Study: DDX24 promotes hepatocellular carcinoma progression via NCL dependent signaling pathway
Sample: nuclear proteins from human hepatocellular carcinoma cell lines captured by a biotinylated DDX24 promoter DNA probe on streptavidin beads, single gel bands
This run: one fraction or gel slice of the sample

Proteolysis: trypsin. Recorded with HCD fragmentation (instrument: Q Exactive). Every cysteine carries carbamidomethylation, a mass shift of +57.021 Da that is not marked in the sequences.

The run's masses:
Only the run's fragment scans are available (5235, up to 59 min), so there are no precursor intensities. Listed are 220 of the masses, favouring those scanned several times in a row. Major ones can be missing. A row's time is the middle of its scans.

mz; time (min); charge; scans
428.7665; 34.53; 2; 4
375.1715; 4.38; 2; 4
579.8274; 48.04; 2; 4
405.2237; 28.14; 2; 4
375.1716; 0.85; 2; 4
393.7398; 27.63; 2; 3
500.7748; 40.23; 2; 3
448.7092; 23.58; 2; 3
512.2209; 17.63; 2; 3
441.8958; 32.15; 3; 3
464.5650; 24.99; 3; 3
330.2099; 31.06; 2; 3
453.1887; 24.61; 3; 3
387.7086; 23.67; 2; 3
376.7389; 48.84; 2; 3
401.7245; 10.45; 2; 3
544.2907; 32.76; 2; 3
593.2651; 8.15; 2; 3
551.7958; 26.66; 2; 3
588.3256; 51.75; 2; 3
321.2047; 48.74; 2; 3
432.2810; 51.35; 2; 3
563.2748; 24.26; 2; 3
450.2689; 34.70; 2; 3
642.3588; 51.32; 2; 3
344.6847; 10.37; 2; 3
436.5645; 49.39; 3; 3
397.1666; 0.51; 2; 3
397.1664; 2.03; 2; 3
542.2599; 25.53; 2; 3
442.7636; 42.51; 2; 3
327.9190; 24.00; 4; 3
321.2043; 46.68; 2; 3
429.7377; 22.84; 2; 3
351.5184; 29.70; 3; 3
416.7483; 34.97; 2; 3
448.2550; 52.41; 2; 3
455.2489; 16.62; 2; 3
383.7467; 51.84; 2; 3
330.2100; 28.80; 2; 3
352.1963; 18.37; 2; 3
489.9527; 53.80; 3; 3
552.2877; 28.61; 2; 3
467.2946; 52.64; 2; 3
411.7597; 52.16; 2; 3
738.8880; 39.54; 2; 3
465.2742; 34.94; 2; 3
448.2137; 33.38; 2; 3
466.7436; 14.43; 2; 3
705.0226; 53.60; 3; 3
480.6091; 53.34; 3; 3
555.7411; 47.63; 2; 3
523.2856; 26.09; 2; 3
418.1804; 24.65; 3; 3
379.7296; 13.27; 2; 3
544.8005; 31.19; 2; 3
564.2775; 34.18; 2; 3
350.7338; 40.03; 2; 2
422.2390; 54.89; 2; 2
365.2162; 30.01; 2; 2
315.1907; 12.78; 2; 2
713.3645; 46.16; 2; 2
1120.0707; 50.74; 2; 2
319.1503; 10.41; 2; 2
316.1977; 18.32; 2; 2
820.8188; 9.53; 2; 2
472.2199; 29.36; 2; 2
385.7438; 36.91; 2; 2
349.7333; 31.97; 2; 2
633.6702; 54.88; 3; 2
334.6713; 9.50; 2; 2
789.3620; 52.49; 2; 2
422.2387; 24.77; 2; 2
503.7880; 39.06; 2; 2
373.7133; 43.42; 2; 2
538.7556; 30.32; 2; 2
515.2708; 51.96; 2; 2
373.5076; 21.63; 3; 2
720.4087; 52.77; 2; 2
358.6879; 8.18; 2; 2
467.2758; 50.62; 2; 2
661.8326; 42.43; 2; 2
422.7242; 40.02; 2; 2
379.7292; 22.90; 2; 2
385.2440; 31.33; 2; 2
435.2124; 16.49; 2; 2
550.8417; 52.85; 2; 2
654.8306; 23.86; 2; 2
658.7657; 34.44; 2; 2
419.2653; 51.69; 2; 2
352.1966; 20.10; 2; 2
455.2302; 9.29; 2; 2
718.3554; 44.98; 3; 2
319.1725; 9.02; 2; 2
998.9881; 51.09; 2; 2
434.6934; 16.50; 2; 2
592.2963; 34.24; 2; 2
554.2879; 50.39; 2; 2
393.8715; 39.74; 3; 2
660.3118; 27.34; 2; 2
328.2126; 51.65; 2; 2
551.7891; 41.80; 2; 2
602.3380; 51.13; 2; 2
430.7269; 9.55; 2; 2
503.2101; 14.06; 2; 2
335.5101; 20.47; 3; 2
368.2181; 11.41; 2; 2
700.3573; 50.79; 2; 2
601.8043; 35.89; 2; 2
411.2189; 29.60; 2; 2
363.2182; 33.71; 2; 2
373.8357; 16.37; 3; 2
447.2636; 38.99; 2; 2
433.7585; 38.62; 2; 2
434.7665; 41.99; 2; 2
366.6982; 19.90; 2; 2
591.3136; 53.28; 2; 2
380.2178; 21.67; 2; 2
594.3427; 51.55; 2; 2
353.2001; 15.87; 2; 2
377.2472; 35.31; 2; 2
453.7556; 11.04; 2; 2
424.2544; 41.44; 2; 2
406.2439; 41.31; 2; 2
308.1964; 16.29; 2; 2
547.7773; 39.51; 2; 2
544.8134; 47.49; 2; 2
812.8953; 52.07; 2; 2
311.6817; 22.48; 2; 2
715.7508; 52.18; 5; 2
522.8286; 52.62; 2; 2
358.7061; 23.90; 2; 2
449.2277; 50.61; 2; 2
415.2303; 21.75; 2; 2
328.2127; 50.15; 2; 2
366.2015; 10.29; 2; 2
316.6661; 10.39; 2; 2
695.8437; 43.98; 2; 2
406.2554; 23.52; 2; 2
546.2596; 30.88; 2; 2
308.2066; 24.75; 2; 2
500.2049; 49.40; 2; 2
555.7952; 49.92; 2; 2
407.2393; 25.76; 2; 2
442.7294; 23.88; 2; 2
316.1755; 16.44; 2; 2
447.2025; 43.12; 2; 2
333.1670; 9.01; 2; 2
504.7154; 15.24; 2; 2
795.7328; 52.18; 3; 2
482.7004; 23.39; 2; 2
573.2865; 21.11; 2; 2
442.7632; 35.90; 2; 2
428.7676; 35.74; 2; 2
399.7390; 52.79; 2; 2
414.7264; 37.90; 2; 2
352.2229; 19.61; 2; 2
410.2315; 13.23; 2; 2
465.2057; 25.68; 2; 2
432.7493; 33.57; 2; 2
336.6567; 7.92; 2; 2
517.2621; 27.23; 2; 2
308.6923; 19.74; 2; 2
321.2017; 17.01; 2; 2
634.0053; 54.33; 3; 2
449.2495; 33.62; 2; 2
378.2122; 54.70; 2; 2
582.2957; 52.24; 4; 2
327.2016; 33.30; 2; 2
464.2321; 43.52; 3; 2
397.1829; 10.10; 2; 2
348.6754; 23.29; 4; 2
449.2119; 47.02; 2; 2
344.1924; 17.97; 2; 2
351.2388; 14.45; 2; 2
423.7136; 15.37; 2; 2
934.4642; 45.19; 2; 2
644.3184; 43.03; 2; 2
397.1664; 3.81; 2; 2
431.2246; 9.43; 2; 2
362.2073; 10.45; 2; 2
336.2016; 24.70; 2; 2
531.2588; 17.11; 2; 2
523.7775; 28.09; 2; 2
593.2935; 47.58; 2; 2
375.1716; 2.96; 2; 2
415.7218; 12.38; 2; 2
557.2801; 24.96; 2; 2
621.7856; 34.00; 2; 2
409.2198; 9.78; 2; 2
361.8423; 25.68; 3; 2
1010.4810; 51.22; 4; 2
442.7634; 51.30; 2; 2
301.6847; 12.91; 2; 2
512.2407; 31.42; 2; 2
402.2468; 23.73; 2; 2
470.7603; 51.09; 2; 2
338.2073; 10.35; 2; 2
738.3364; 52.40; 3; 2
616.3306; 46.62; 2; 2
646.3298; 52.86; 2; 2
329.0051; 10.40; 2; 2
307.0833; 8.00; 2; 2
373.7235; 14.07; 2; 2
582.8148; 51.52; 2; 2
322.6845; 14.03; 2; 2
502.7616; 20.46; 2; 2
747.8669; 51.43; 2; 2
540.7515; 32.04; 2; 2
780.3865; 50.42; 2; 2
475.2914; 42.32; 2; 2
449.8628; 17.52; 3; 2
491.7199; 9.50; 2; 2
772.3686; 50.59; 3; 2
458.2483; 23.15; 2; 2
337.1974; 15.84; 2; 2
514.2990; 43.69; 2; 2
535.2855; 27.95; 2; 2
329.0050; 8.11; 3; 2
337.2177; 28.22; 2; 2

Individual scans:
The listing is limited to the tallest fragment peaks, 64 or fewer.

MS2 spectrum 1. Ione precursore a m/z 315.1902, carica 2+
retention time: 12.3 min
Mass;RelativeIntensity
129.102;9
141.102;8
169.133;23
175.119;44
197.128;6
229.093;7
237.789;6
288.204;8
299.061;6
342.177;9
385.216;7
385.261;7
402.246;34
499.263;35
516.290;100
Matched peaks: 175.119 (y(1)), 288.204 (y(2)), 402.246 (y(4)), 516.290 (y(6)), 342.177 (b(5)), 385.216 (y(4)-NH3), 499.263 (y(6)-NH3), 229.093 (GGGG internal)
First choice: LGGGGLR [strong]

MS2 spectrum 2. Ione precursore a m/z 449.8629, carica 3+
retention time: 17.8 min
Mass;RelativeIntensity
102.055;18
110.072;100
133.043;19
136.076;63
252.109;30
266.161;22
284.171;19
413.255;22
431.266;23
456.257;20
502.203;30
Matched peaks: 284.171 (y(2)), 456.257 (y(4)), 252.109 (b(2)), 502.203 (b(4)), 266.161 (y(2)-H2O), 102.055 (immonium E), 110.072 (immonium H), 133.043 (immonium C(cam)), 136.076 (immonium Y)
First choice: HNSYTCEATHK [strong]

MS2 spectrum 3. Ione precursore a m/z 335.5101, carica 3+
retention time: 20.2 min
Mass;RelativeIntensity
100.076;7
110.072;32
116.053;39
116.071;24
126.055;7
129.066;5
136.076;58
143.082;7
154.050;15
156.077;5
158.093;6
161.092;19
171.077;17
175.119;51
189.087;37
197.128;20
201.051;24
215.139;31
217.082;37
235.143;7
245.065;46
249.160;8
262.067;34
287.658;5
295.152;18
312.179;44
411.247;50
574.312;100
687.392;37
Matched peaks: 175.119 (y(1)), 312.179 (y(2)), 411.247 (y(3)), 574.312 (y(4)), 287.658 (y(4)++), 687.392 (y(5)), 189.087 (b(2)), 158.093 (y(1)-NH3), 295.152 (y(2)-NH3), 171.077 (b(2)-H2O), 161.092 (a(2)), 217.082 (SE internal), 110.072 (immonium H), 136.076 (immonium Y)
First choice: TSEIYVHR [very strong]

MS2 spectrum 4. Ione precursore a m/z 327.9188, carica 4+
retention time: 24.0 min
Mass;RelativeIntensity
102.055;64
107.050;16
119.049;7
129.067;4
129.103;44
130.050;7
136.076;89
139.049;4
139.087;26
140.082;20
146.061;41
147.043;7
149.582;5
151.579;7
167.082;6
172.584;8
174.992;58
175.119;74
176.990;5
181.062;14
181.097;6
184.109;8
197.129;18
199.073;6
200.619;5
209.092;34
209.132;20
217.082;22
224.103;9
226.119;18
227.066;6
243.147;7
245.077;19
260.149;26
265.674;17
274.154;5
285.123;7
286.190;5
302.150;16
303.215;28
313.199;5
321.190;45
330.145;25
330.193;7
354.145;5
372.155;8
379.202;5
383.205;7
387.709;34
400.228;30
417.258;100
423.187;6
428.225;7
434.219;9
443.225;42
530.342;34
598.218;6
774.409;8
Matched peaks: 175.119 (y(1)), 303.215 (y(2)), 417.258 (y(3)), 209.132 (y(3)++), 530.342 (y(4)), 265.674 (y(4)++), 330.193 (y(5)++), 774.409 (y(6)), 387.709 (y(6)++), 243.147 (b(2)), 286.190 (y(2)-NH3), 400.228 (y(3)-NH3), 200.619 (y(3)-NH3++), 321.190 (y(5)-H2O++), 443.225 (y(7)-H2O++), 226.119 (b(2)-NH3), 217.082 (ED-CO internal), 227.066 (ED-H2O internal), 245.077 (ED internal), 102.055 (immonium E), 136.076 (immonium Y)
First choice: NKYEDEINKR [very strong]

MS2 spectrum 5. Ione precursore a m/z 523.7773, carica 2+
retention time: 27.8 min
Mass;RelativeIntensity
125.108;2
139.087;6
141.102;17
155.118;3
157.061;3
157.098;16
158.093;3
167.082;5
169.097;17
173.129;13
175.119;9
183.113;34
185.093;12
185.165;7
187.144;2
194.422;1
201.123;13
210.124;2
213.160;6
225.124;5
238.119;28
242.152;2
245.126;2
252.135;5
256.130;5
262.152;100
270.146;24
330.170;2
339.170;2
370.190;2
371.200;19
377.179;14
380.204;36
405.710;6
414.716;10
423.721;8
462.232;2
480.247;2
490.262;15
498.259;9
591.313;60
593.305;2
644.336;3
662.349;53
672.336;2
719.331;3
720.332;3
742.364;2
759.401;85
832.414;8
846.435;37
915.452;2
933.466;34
Matched peaks: 175.119 (y(1)), 262.152 (y(2)), 377.179 (y(3)), 490.262 (y(4)), 591.313 (y(5)), 662.349 (y(6)), 759.401 (y(7)), 380.204 (y(7)++), 846.435 (y(8)), 423.721 (y(8)++), 933.466 (y(9)), 201.123 (b(2)), 158.093 (y(1)-NH3), 245.126 (y(2)-NH3), 644.336 (y(6)-H2O), 371.200 (y(7)-H2O++), 414.716 (y(8)-H2O++), 915.452 (y(9)-H2O), 183.113 (b(2)-H2O), 270.146 (b(3)-H2O), 173.129 (a(2)), 141.102 (PA-CO internal), 157.098 (SP-CO internal), 167.082 (SP-H2O internal), 169.097 (PA internal), 185.093 (SP internal), 238.119 (SPA-H2O internal), 256.130 (SPA internal), 330.170 (TLN[Deamidated] internal), 498.259 (PATLN[Deamidated] internal)
First choice: LSSPATLN[Deamidated]SR [very strong]

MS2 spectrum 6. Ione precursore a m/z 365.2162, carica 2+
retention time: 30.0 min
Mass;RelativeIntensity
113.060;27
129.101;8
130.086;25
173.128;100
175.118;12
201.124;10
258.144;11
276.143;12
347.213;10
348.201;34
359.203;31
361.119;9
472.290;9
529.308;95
Matched peaks: 175.118 (y(1)), 359.203 (y(3)), 472.290 (y(4)), 529.308 (y(5)), 201.124 (b(2)), 258.144 (b(3)), 173.128 (a(2))
First choice: SLGIPSR [weak] or SLGLPSR [weak]

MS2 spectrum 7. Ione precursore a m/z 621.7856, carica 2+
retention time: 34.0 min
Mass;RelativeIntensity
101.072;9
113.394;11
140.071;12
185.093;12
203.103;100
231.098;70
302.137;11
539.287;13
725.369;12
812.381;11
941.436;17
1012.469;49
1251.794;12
Matched peaks: 539.287 (y(4)), 725.369 (y(5)), 812.381 (y(6)), 941.436 (y(7)), 1012.469 (y(8)), 231.098 (b(2)), 302.137 (b(3)), 203.103 (a(2)), 101.072 (immonium Q)
First choice: TEAESWYQTK [very strong]

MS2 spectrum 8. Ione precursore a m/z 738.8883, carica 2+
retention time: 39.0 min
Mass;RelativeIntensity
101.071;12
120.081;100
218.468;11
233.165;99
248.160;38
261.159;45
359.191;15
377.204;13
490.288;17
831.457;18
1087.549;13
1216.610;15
Matched peaks: 248.160 (y(2)), 377.204 (y(3)), 490.288 (y(4)), 831.457 (y(7)), 1216.610 (y(10)), 261.159 (b(2)), 359.191 (y(3)-H2O), 233.165 (a(2)), 101.071 (immonium Q), 120.081 (immonium F)
First choice: FLEQQNQVLETK [strong]

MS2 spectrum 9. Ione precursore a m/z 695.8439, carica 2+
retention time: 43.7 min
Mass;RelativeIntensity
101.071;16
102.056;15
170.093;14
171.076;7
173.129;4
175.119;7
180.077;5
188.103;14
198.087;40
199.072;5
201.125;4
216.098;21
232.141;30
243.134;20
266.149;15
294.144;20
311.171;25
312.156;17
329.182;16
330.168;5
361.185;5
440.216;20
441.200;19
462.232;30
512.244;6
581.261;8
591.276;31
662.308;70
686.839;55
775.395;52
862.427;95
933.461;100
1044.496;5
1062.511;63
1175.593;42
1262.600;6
Matched peaks: 175.119 (y(1)), 232.141 (y(2)), 361.185 (y(3)), 462.232 (y(4)), 591.276 (y(5)), 662.308 (y(6)), 775.395 (y(7)), 862.427 (y(8)), 933.461 (y(9)), 1062.511 (y(10)), 1175.593 (y(11)), 216.098 (b(2)), 329.182 (b(3)), 1044.496 (y(10)-H2O), 198.087 (b(2)-H2O), 199.072 (b(2)-NH3), 311.171 (b(3)-H2O), 312.156 (b(3)-NH3), 440.216 (b(4)-H2O), 441.200 (b(4)-NH3), 101.071 (a(1)), 188.103 (a(2)), 686.839 (p-H2O++), 173.129 (SL-CO internal), 201.125 (SL internal), 243.134 (LE internal), 330.168 (SLE internal), 102.056 (immonium E)
First choice: QSLEASLAETEGR [very strong]

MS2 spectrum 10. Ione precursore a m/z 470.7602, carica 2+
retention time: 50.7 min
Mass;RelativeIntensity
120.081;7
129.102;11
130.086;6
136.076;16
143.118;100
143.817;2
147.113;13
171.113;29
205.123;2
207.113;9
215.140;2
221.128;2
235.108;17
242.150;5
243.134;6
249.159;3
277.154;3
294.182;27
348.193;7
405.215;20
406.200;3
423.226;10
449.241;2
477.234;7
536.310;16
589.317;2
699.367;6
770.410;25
Matched peaks: 147.113 (y(1)), 294.182 (y(2)), 423.226 (y(3)), 536.310 (y(4)), 699.367 (y(5)), 770.410 (y(6)), 171.113 (b(2)), 242.150 (b(3)), 405.215 (b(4)), 129.102 (y(1)-H2O), 130.086 (y(1)-NH3), 277.154 (y(2)-NH3), 406.200 (y(3)-NH3), 143.118 (a(2)), 207.113 (AY-CO internal), 215.140 (IE-CO internal), 235.108 (AY internal), 243.134 (IE internal), 348.193 (IAY internal), 477.234 (AYIE internal), 120.081 (immonium F), 136.076 (immonium Y)
First choice: GIAYIEFK [very strong]

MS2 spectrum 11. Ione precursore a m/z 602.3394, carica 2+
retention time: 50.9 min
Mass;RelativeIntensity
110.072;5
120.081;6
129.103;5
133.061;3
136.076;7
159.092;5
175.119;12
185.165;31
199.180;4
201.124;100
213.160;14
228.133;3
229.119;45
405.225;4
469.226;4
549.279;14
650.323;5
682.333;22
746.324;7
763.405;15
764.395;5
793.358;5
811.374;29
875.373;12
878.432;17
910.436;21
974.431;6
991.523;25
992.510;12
Matched peaks: 175.119 (y(1)), 549.279 (y(4)), 650.323 (y(5)), 763.405 (y(6)), 878.432 (y(7)), 991.523 (y(8)), 213.160 (b(2)), 185.165 (a(2)), 136.076 (immonium Y)
First choice: VILDLTPNYR [very strong]

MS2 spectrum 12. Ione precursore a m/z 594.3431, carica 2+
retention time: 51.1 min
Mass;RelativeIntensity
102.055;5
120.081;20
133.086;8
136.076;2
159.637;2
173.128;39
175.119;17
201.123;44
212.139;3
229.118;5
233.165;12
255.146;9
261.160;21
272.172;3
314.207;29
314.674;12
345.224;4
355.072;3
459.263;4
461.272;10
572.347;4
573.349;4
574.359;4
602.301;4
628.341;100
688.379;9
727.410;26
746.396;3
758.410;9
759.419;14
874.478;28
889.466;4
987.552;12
Matched peaks: 175.119 (y(1)), 272.172 (y(2)), 628.341 (y(6)), 314.674 (y(6)++), 727.410 (y(7)), 874.478 (y(8)), 201.123 (b(2)), 314.207 (b(3)), 461.272 (b(4)), 255.146 (y(2)-NH3), 173.128 (a(2)), 233.165 (LF-CO internal), 261.160 (LF internal), 120.081 (immonium F)
First choice: SILFVPTSAPR [very strong]

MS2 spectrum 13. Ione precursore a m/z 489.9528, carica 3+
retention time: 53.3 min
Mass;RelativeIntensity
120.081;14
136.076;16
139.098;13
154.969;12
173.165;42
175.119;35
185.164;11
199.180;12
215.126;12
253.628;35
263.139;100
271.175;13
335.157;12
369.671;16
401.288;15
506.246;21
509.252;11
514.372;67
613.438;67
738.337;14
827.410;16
Matched peaks: 175.119 (y(1)), 401.288 (y(3)), 514.372 (y(4)), 613.438 (y(5)), 506.246 (b(4)), 253.628 (b(4)++), 335.157 (b(5)++), 271.175 (y(2)-NH3), 738.337 (b(6)-H2O), 369.671 (b(6)-H2O++), 136.076 (immonium Y)
First choice: RHPDYSVVLLLR [very strong]

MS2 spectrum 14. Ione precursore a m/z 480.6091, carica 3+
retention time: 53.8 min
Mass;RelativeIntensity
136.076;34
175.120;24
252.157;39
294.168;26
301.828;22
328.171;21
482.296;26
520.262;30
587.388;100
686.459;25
Matched peaks: 175.120 (y(1)), 587.388 (y(5)), 686.459 (y(6)), 294.168 (b(2)), 520.262 (b(4)), 136.076 (immonium Y)
First choice: RHPEYAVSVLLR [strong]

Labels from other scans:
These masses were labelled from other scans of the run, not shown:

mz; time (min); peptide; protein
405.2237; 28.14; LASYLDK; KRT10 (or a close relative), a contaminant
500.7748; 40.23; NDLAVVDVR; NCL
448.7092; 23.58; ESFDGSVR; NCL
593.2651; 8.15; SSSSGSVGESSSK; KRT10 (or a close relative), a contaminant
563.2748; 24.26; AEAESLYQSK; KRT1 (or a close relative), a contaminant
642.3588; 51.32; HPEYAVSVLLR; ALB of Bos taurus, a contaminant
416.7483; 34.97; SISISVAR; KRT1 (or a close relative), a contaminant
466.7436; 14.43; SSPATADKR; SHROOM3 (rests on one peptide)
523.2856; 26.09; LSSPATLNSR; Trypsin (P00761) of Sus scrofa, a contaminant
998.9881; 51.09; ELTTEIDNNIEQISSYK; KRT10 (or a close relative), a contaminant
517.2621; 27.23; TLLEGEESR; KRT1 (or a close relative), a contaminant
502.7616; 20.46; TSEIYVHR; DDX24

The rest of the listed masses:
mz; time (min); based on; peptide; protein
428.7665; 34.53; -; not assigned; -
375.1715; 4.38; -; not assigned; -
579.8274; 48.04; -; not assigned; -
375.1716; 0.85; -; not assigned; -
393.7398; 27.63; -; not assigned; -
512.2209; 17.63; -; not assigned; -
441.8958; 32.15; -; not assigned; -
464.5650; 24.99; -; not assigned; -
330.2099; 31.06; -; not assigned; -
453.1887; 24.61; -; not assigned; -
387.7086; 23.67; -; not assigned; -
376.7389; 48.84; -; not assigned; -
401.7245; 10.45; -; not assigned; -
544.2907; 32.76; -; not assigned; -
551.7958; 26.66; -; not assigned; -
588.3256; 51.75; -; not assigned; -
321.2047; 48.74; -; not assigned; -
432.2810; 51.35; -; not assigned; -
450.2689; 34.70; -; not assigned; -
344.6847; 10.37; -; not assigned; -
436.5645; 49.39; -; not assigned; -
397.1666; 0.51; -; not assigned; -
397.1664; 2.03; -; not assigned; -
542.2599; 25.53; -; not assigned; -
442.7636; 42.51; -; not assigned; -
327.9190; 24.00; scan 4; NKYEDEINKR; KRT1 (or a close relative), a contaminant
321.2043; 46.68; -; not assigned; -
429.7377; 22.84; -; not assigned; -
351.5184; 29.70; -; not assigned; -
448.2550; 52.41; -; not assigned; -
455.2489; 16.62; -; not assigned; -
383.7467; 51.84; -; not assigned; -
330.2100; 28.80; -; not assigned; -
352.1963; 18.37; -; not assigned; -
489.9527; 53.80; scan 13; RHPDYSVVLLLR; ALB
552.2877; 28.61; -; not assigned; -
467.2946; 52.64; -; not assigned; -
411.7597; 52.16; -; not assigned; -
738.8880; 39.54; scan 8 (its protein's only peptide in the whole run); FLEQQNQVLETK; KRT73 (or a close relative), a contaminant (rests on one peptide)
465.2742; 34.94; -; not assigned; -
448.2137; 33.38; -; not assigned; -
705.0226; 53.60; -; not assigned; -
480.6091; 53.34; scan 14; RHPEYAVSVLLR; ALB of Bos taurus, a contaminant
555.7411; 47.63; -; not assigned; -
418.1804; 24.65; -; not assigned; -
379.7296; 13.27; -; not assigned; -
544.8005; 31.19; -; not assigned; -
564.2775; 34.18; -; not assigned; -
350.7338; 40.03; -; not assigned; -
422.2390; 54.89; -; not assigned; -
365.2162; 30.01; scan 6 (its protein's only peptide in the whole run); SLGIPSR (I or L uncertain); TGM3 (or a close relative) (rests on one peptide)
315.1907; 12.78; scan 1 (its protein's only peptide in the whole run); LGGGGLR; MEX3A (rests on one peptide)
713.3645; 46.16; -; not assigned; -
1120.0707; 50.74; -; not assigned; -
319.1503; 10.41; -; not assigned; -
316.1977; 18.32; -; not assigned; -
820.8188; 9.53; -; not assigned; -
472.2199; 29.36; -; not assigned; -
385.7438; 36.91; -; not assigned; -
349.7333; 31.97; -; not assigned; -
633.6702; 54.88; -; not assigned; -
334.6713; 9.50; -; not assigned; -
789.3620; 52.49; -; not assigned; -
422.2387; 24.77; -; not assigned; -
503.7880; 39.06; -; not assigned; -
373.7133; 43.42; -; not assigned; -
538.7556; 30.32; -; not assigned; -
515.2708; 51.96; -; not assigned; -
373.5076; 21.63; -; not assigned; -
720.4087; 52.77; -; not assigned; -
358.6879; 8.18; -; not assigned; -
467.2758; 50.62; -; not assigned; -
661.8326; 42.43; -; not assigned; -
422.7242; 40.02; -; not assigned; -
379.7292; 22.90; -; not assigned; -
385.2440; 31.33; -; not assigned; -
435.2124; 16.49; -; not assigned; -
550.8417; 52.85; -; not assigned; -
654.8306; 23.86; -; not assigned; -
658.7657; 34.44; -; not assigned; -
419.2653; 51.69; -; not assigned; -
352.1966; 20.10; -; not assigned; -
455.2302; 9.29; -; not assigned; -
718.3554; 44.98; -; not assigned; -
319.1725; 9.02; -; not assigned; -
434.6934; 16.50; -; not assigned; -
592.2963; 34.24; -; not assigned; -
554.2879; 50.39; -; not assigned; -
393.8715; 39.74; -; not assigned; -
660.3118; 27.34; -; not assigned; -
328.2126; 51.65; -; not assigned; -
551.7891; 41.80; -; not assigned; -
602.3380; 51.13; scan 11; VILDLTPNYR; SLC3A2
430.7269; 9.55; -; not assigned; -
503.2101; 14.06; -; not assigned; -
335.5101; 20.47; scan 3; TSEIYVHR; DDX24
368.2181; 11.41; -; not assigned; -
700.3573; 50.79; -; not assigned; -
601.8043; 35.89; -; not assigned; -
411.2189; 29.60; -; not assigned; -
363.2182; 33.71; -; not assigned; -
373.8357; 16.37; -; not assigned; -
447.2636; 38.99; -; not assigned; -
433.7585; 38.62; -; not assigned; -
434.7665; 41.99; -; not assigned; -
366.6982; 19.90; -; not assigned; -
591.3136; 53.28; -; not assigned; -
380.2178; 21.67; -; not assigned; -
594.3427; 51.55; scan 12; SILFVPTSAPR; HSP90B1
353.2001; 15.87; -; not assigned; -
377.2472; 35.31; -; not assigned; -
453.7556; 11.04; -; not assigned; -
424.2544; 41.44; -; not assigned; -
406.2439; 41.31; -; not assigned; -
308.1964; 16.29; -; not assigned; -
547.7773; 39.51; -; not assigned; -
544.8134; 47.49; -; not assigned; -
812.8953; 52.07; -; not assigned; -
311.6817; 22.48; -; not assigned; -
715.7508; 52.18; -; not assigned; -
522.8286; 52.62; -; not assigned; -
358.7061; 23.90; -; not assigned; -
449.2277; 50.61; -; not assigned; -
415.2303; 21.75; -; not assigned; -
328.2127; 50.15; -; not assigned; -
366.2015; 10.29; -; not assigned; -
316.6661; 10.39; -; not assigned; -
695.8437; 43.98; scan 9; QSLEASLAETEGR; KRT10 (or a close relative), a contaminant
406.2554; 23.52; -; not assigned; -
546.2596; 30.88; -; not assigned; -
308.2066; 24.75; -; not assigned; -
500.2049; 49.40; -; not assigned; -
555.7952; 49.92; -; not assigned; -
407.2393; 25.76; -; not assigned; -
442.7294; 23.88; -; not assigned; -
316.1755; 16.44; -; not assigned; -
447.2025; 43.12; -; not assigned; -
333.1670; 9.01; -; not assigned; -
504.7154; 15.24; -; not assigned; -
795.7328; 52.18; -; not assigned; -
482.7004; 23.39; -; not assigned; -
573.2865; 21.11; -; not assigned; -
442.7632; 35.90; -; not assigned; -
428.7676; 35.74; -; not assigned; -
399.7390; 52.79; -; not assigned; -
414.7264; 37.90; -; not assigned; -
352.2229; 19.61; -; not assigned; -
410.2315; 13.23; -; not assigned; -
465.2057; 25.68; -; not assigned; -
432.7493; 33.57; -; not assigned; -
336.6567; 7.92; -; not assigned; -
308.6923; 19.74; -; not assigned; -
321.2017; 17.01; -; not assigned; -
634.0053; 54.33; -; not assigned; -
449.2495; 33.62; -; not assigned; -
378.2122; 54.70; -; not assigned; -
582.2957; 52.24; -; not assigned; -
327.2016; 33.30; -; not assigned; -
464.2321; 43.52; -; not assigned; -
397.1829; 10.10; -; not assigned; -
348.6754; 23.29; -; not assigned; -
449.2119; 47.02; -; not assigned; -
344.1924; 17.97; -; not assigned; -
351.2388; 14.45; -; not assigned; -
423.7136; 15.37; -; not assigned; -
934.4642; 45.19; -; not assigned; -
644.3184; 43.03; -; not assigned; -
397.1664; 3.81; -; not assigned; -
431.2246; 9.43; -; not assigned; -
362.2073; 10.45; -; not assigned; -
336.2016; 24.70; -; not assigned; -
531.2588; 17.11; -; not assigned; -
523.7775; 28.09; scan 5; LSSPATLN[Deamidated]SR; Trypsin (P00761) of Sus scrofa, a contaminant
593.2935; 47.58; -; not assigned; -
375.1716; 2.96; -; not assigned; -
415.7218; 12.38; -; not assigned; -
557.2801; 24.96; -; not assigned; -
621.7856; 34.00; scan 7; TEAESWYQTK; KRT5 (or a close relative), a contaminant
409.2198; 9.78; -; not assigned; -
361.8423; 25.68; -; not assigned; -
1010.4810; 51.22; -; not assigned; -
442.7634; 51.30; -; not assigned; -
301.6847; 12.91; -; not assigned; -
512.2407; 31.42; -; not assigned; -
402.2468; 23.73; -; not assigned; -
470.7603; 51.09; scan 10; GIAYIEFK; NCL
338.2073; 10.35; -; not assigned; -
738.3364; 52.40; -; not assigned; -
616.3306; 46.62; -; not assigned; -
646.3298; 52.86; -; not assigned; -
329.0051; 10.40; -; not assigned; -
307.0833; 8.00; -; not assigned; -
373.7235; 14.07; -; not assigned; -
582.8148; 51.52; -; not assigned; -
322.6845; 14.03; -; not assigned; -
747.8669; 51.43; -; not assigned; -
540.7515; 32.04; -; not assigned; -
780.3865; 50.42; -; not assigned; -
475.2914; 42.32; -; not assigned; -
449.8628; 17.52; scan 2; HNSYTCEATHK; -
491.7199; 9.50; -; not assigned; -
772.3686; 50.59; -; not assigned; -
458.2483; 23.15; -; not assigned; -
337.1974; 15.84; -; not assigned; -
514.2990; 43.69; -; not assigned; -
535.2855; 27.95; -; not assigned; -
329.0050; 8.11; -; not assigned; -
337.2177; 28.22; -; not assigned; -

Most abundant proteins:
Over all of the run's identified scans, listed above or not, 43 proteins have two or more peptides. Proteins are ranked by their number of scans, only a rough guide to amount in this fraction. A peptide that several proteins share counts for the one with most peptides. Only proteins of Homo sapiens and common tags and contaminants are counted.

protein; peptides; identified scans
Keratin, type II cytoskeletal 1 (KRT1, P04264), a common contaminant; 28; 55
Keratin, type I cytoskeletal 10 (KRT10, P13645), a common contaminant; 26; 37
Keratin, type II cytoskeletal 2 epidermal (KRT2, P35908), a common contaminant; 23; 33
Keratin, type I cytoskeletal 9 (KRT9, P35527), a common contaminant; 20; 27
ATP-dependent RNA helicase DDX24 (DDX24, Q9GZR7); 17; 26
Nucleolin (NCL, P19338); 17; 22
Trypsin (P00761, Sus scrofa), a common contaminant; 6; 22
Albumin (ALB, P02769, Bos taurus), a common contaminant; 14; 20
Keratin, type II cytoskeletal 5 (KRT5, P13647), a common contaminant; 10; 10
Interleukin enhancer-binding factor 3 (ILF3, Q12906); 9; 9
Keratin, type I cytoskeletal 14 (KRT14, P02533), a common contaminant; 9; 9
Heterogeneous nuclear ribonucleoprotein U (HNRNPU, Q00839); 8; 9
Hornerin (HRNR, Q86YZ3), a common contaminant; 8; 9
Glutathione S-transferase class-mu 26 kDa isozyme (P08515, Schistosoma japonicum); 5; 9
Albumin (ALB, P02768); 5; 8
Nucleolar RNA helicase 2 (DDX21, Q9NR30); 7; 7
Heat shock protein HSP 90-beta (HSP90AB1, P08238); 6; 6
Transcription intermediary factor 1-beta (TRIM28, Q13263); 5; 5
Glyceraldehyde-3-phosphate dehydrogenase (GAPDH, P04406); 5; 5
DNA replication licensing factor MCM3 (MCM3, P25205); 4; 4
Keratin, type II cytoskeletal 6A (KRT6A, P02538), a common contaminant; 4; 4
Elongation factor 2 (EEF2, P13639); 4; 4
Keratin, type II cytoskeletal 1b (KRT77, Q7Z794), a common contaminant; 4; 4
Serine protease 1 (PRSS1, P00760, Bos taurus), a common contaminant; 3; 4
Endoplasmin (HSP90B1, P14625); 3; 3
DNA topoisomerase 1 (TOP1, P11387); 3; 3
Protein S100-A7 (S100A7, P31151); 3; 3
Amino acid transporter heavy chain SLC3A2 (SLC3A2, P08195); 2; 2
ATP-dependent RNA helicase DHX15 (DHX15, O43143); 2; 2
Histone H2B type 3-B (H2BC26, Q8N257) (or a close relative); 2; 2
Aspartyl/asparaginyl beta-hydroxylase (ASPH, Q12797); 2; 2
Desmoplakin (DSP, P15924); 2; 2
AP-2 complex subunit alpha-1 (AP2A1, O95782); 2; 2
Cell division cycle 5-like protein (CDC5L, Q99459); 2; 2
Poly [ADP-ribose] polymerase 1 (PARP1, P09874); 2; 2
Keratin, type I cytoskeletal 16 (KRT16, P08779), a common contaminant; 2; 2
General transcription factor 3C polypeptide 3 (GTF3C3, Q9Y5Q9); 2; 2
Exosome complex component 10 (EXOSC10, Q01780); 2; 2
Zinc-alpha-2-glycoprotein (AZGP1, P25311); 2; 2
Ensconsin (MAP7, Q14244); 2; 2
Splicing factor, proline- and glutamine-rich (SFPQ, P23246); 2; 2
AP-2 complex subunit beta (AP2B1, P63010); 2; 2
Serpin B12 (SERPINB12, Q96P63); 2; 2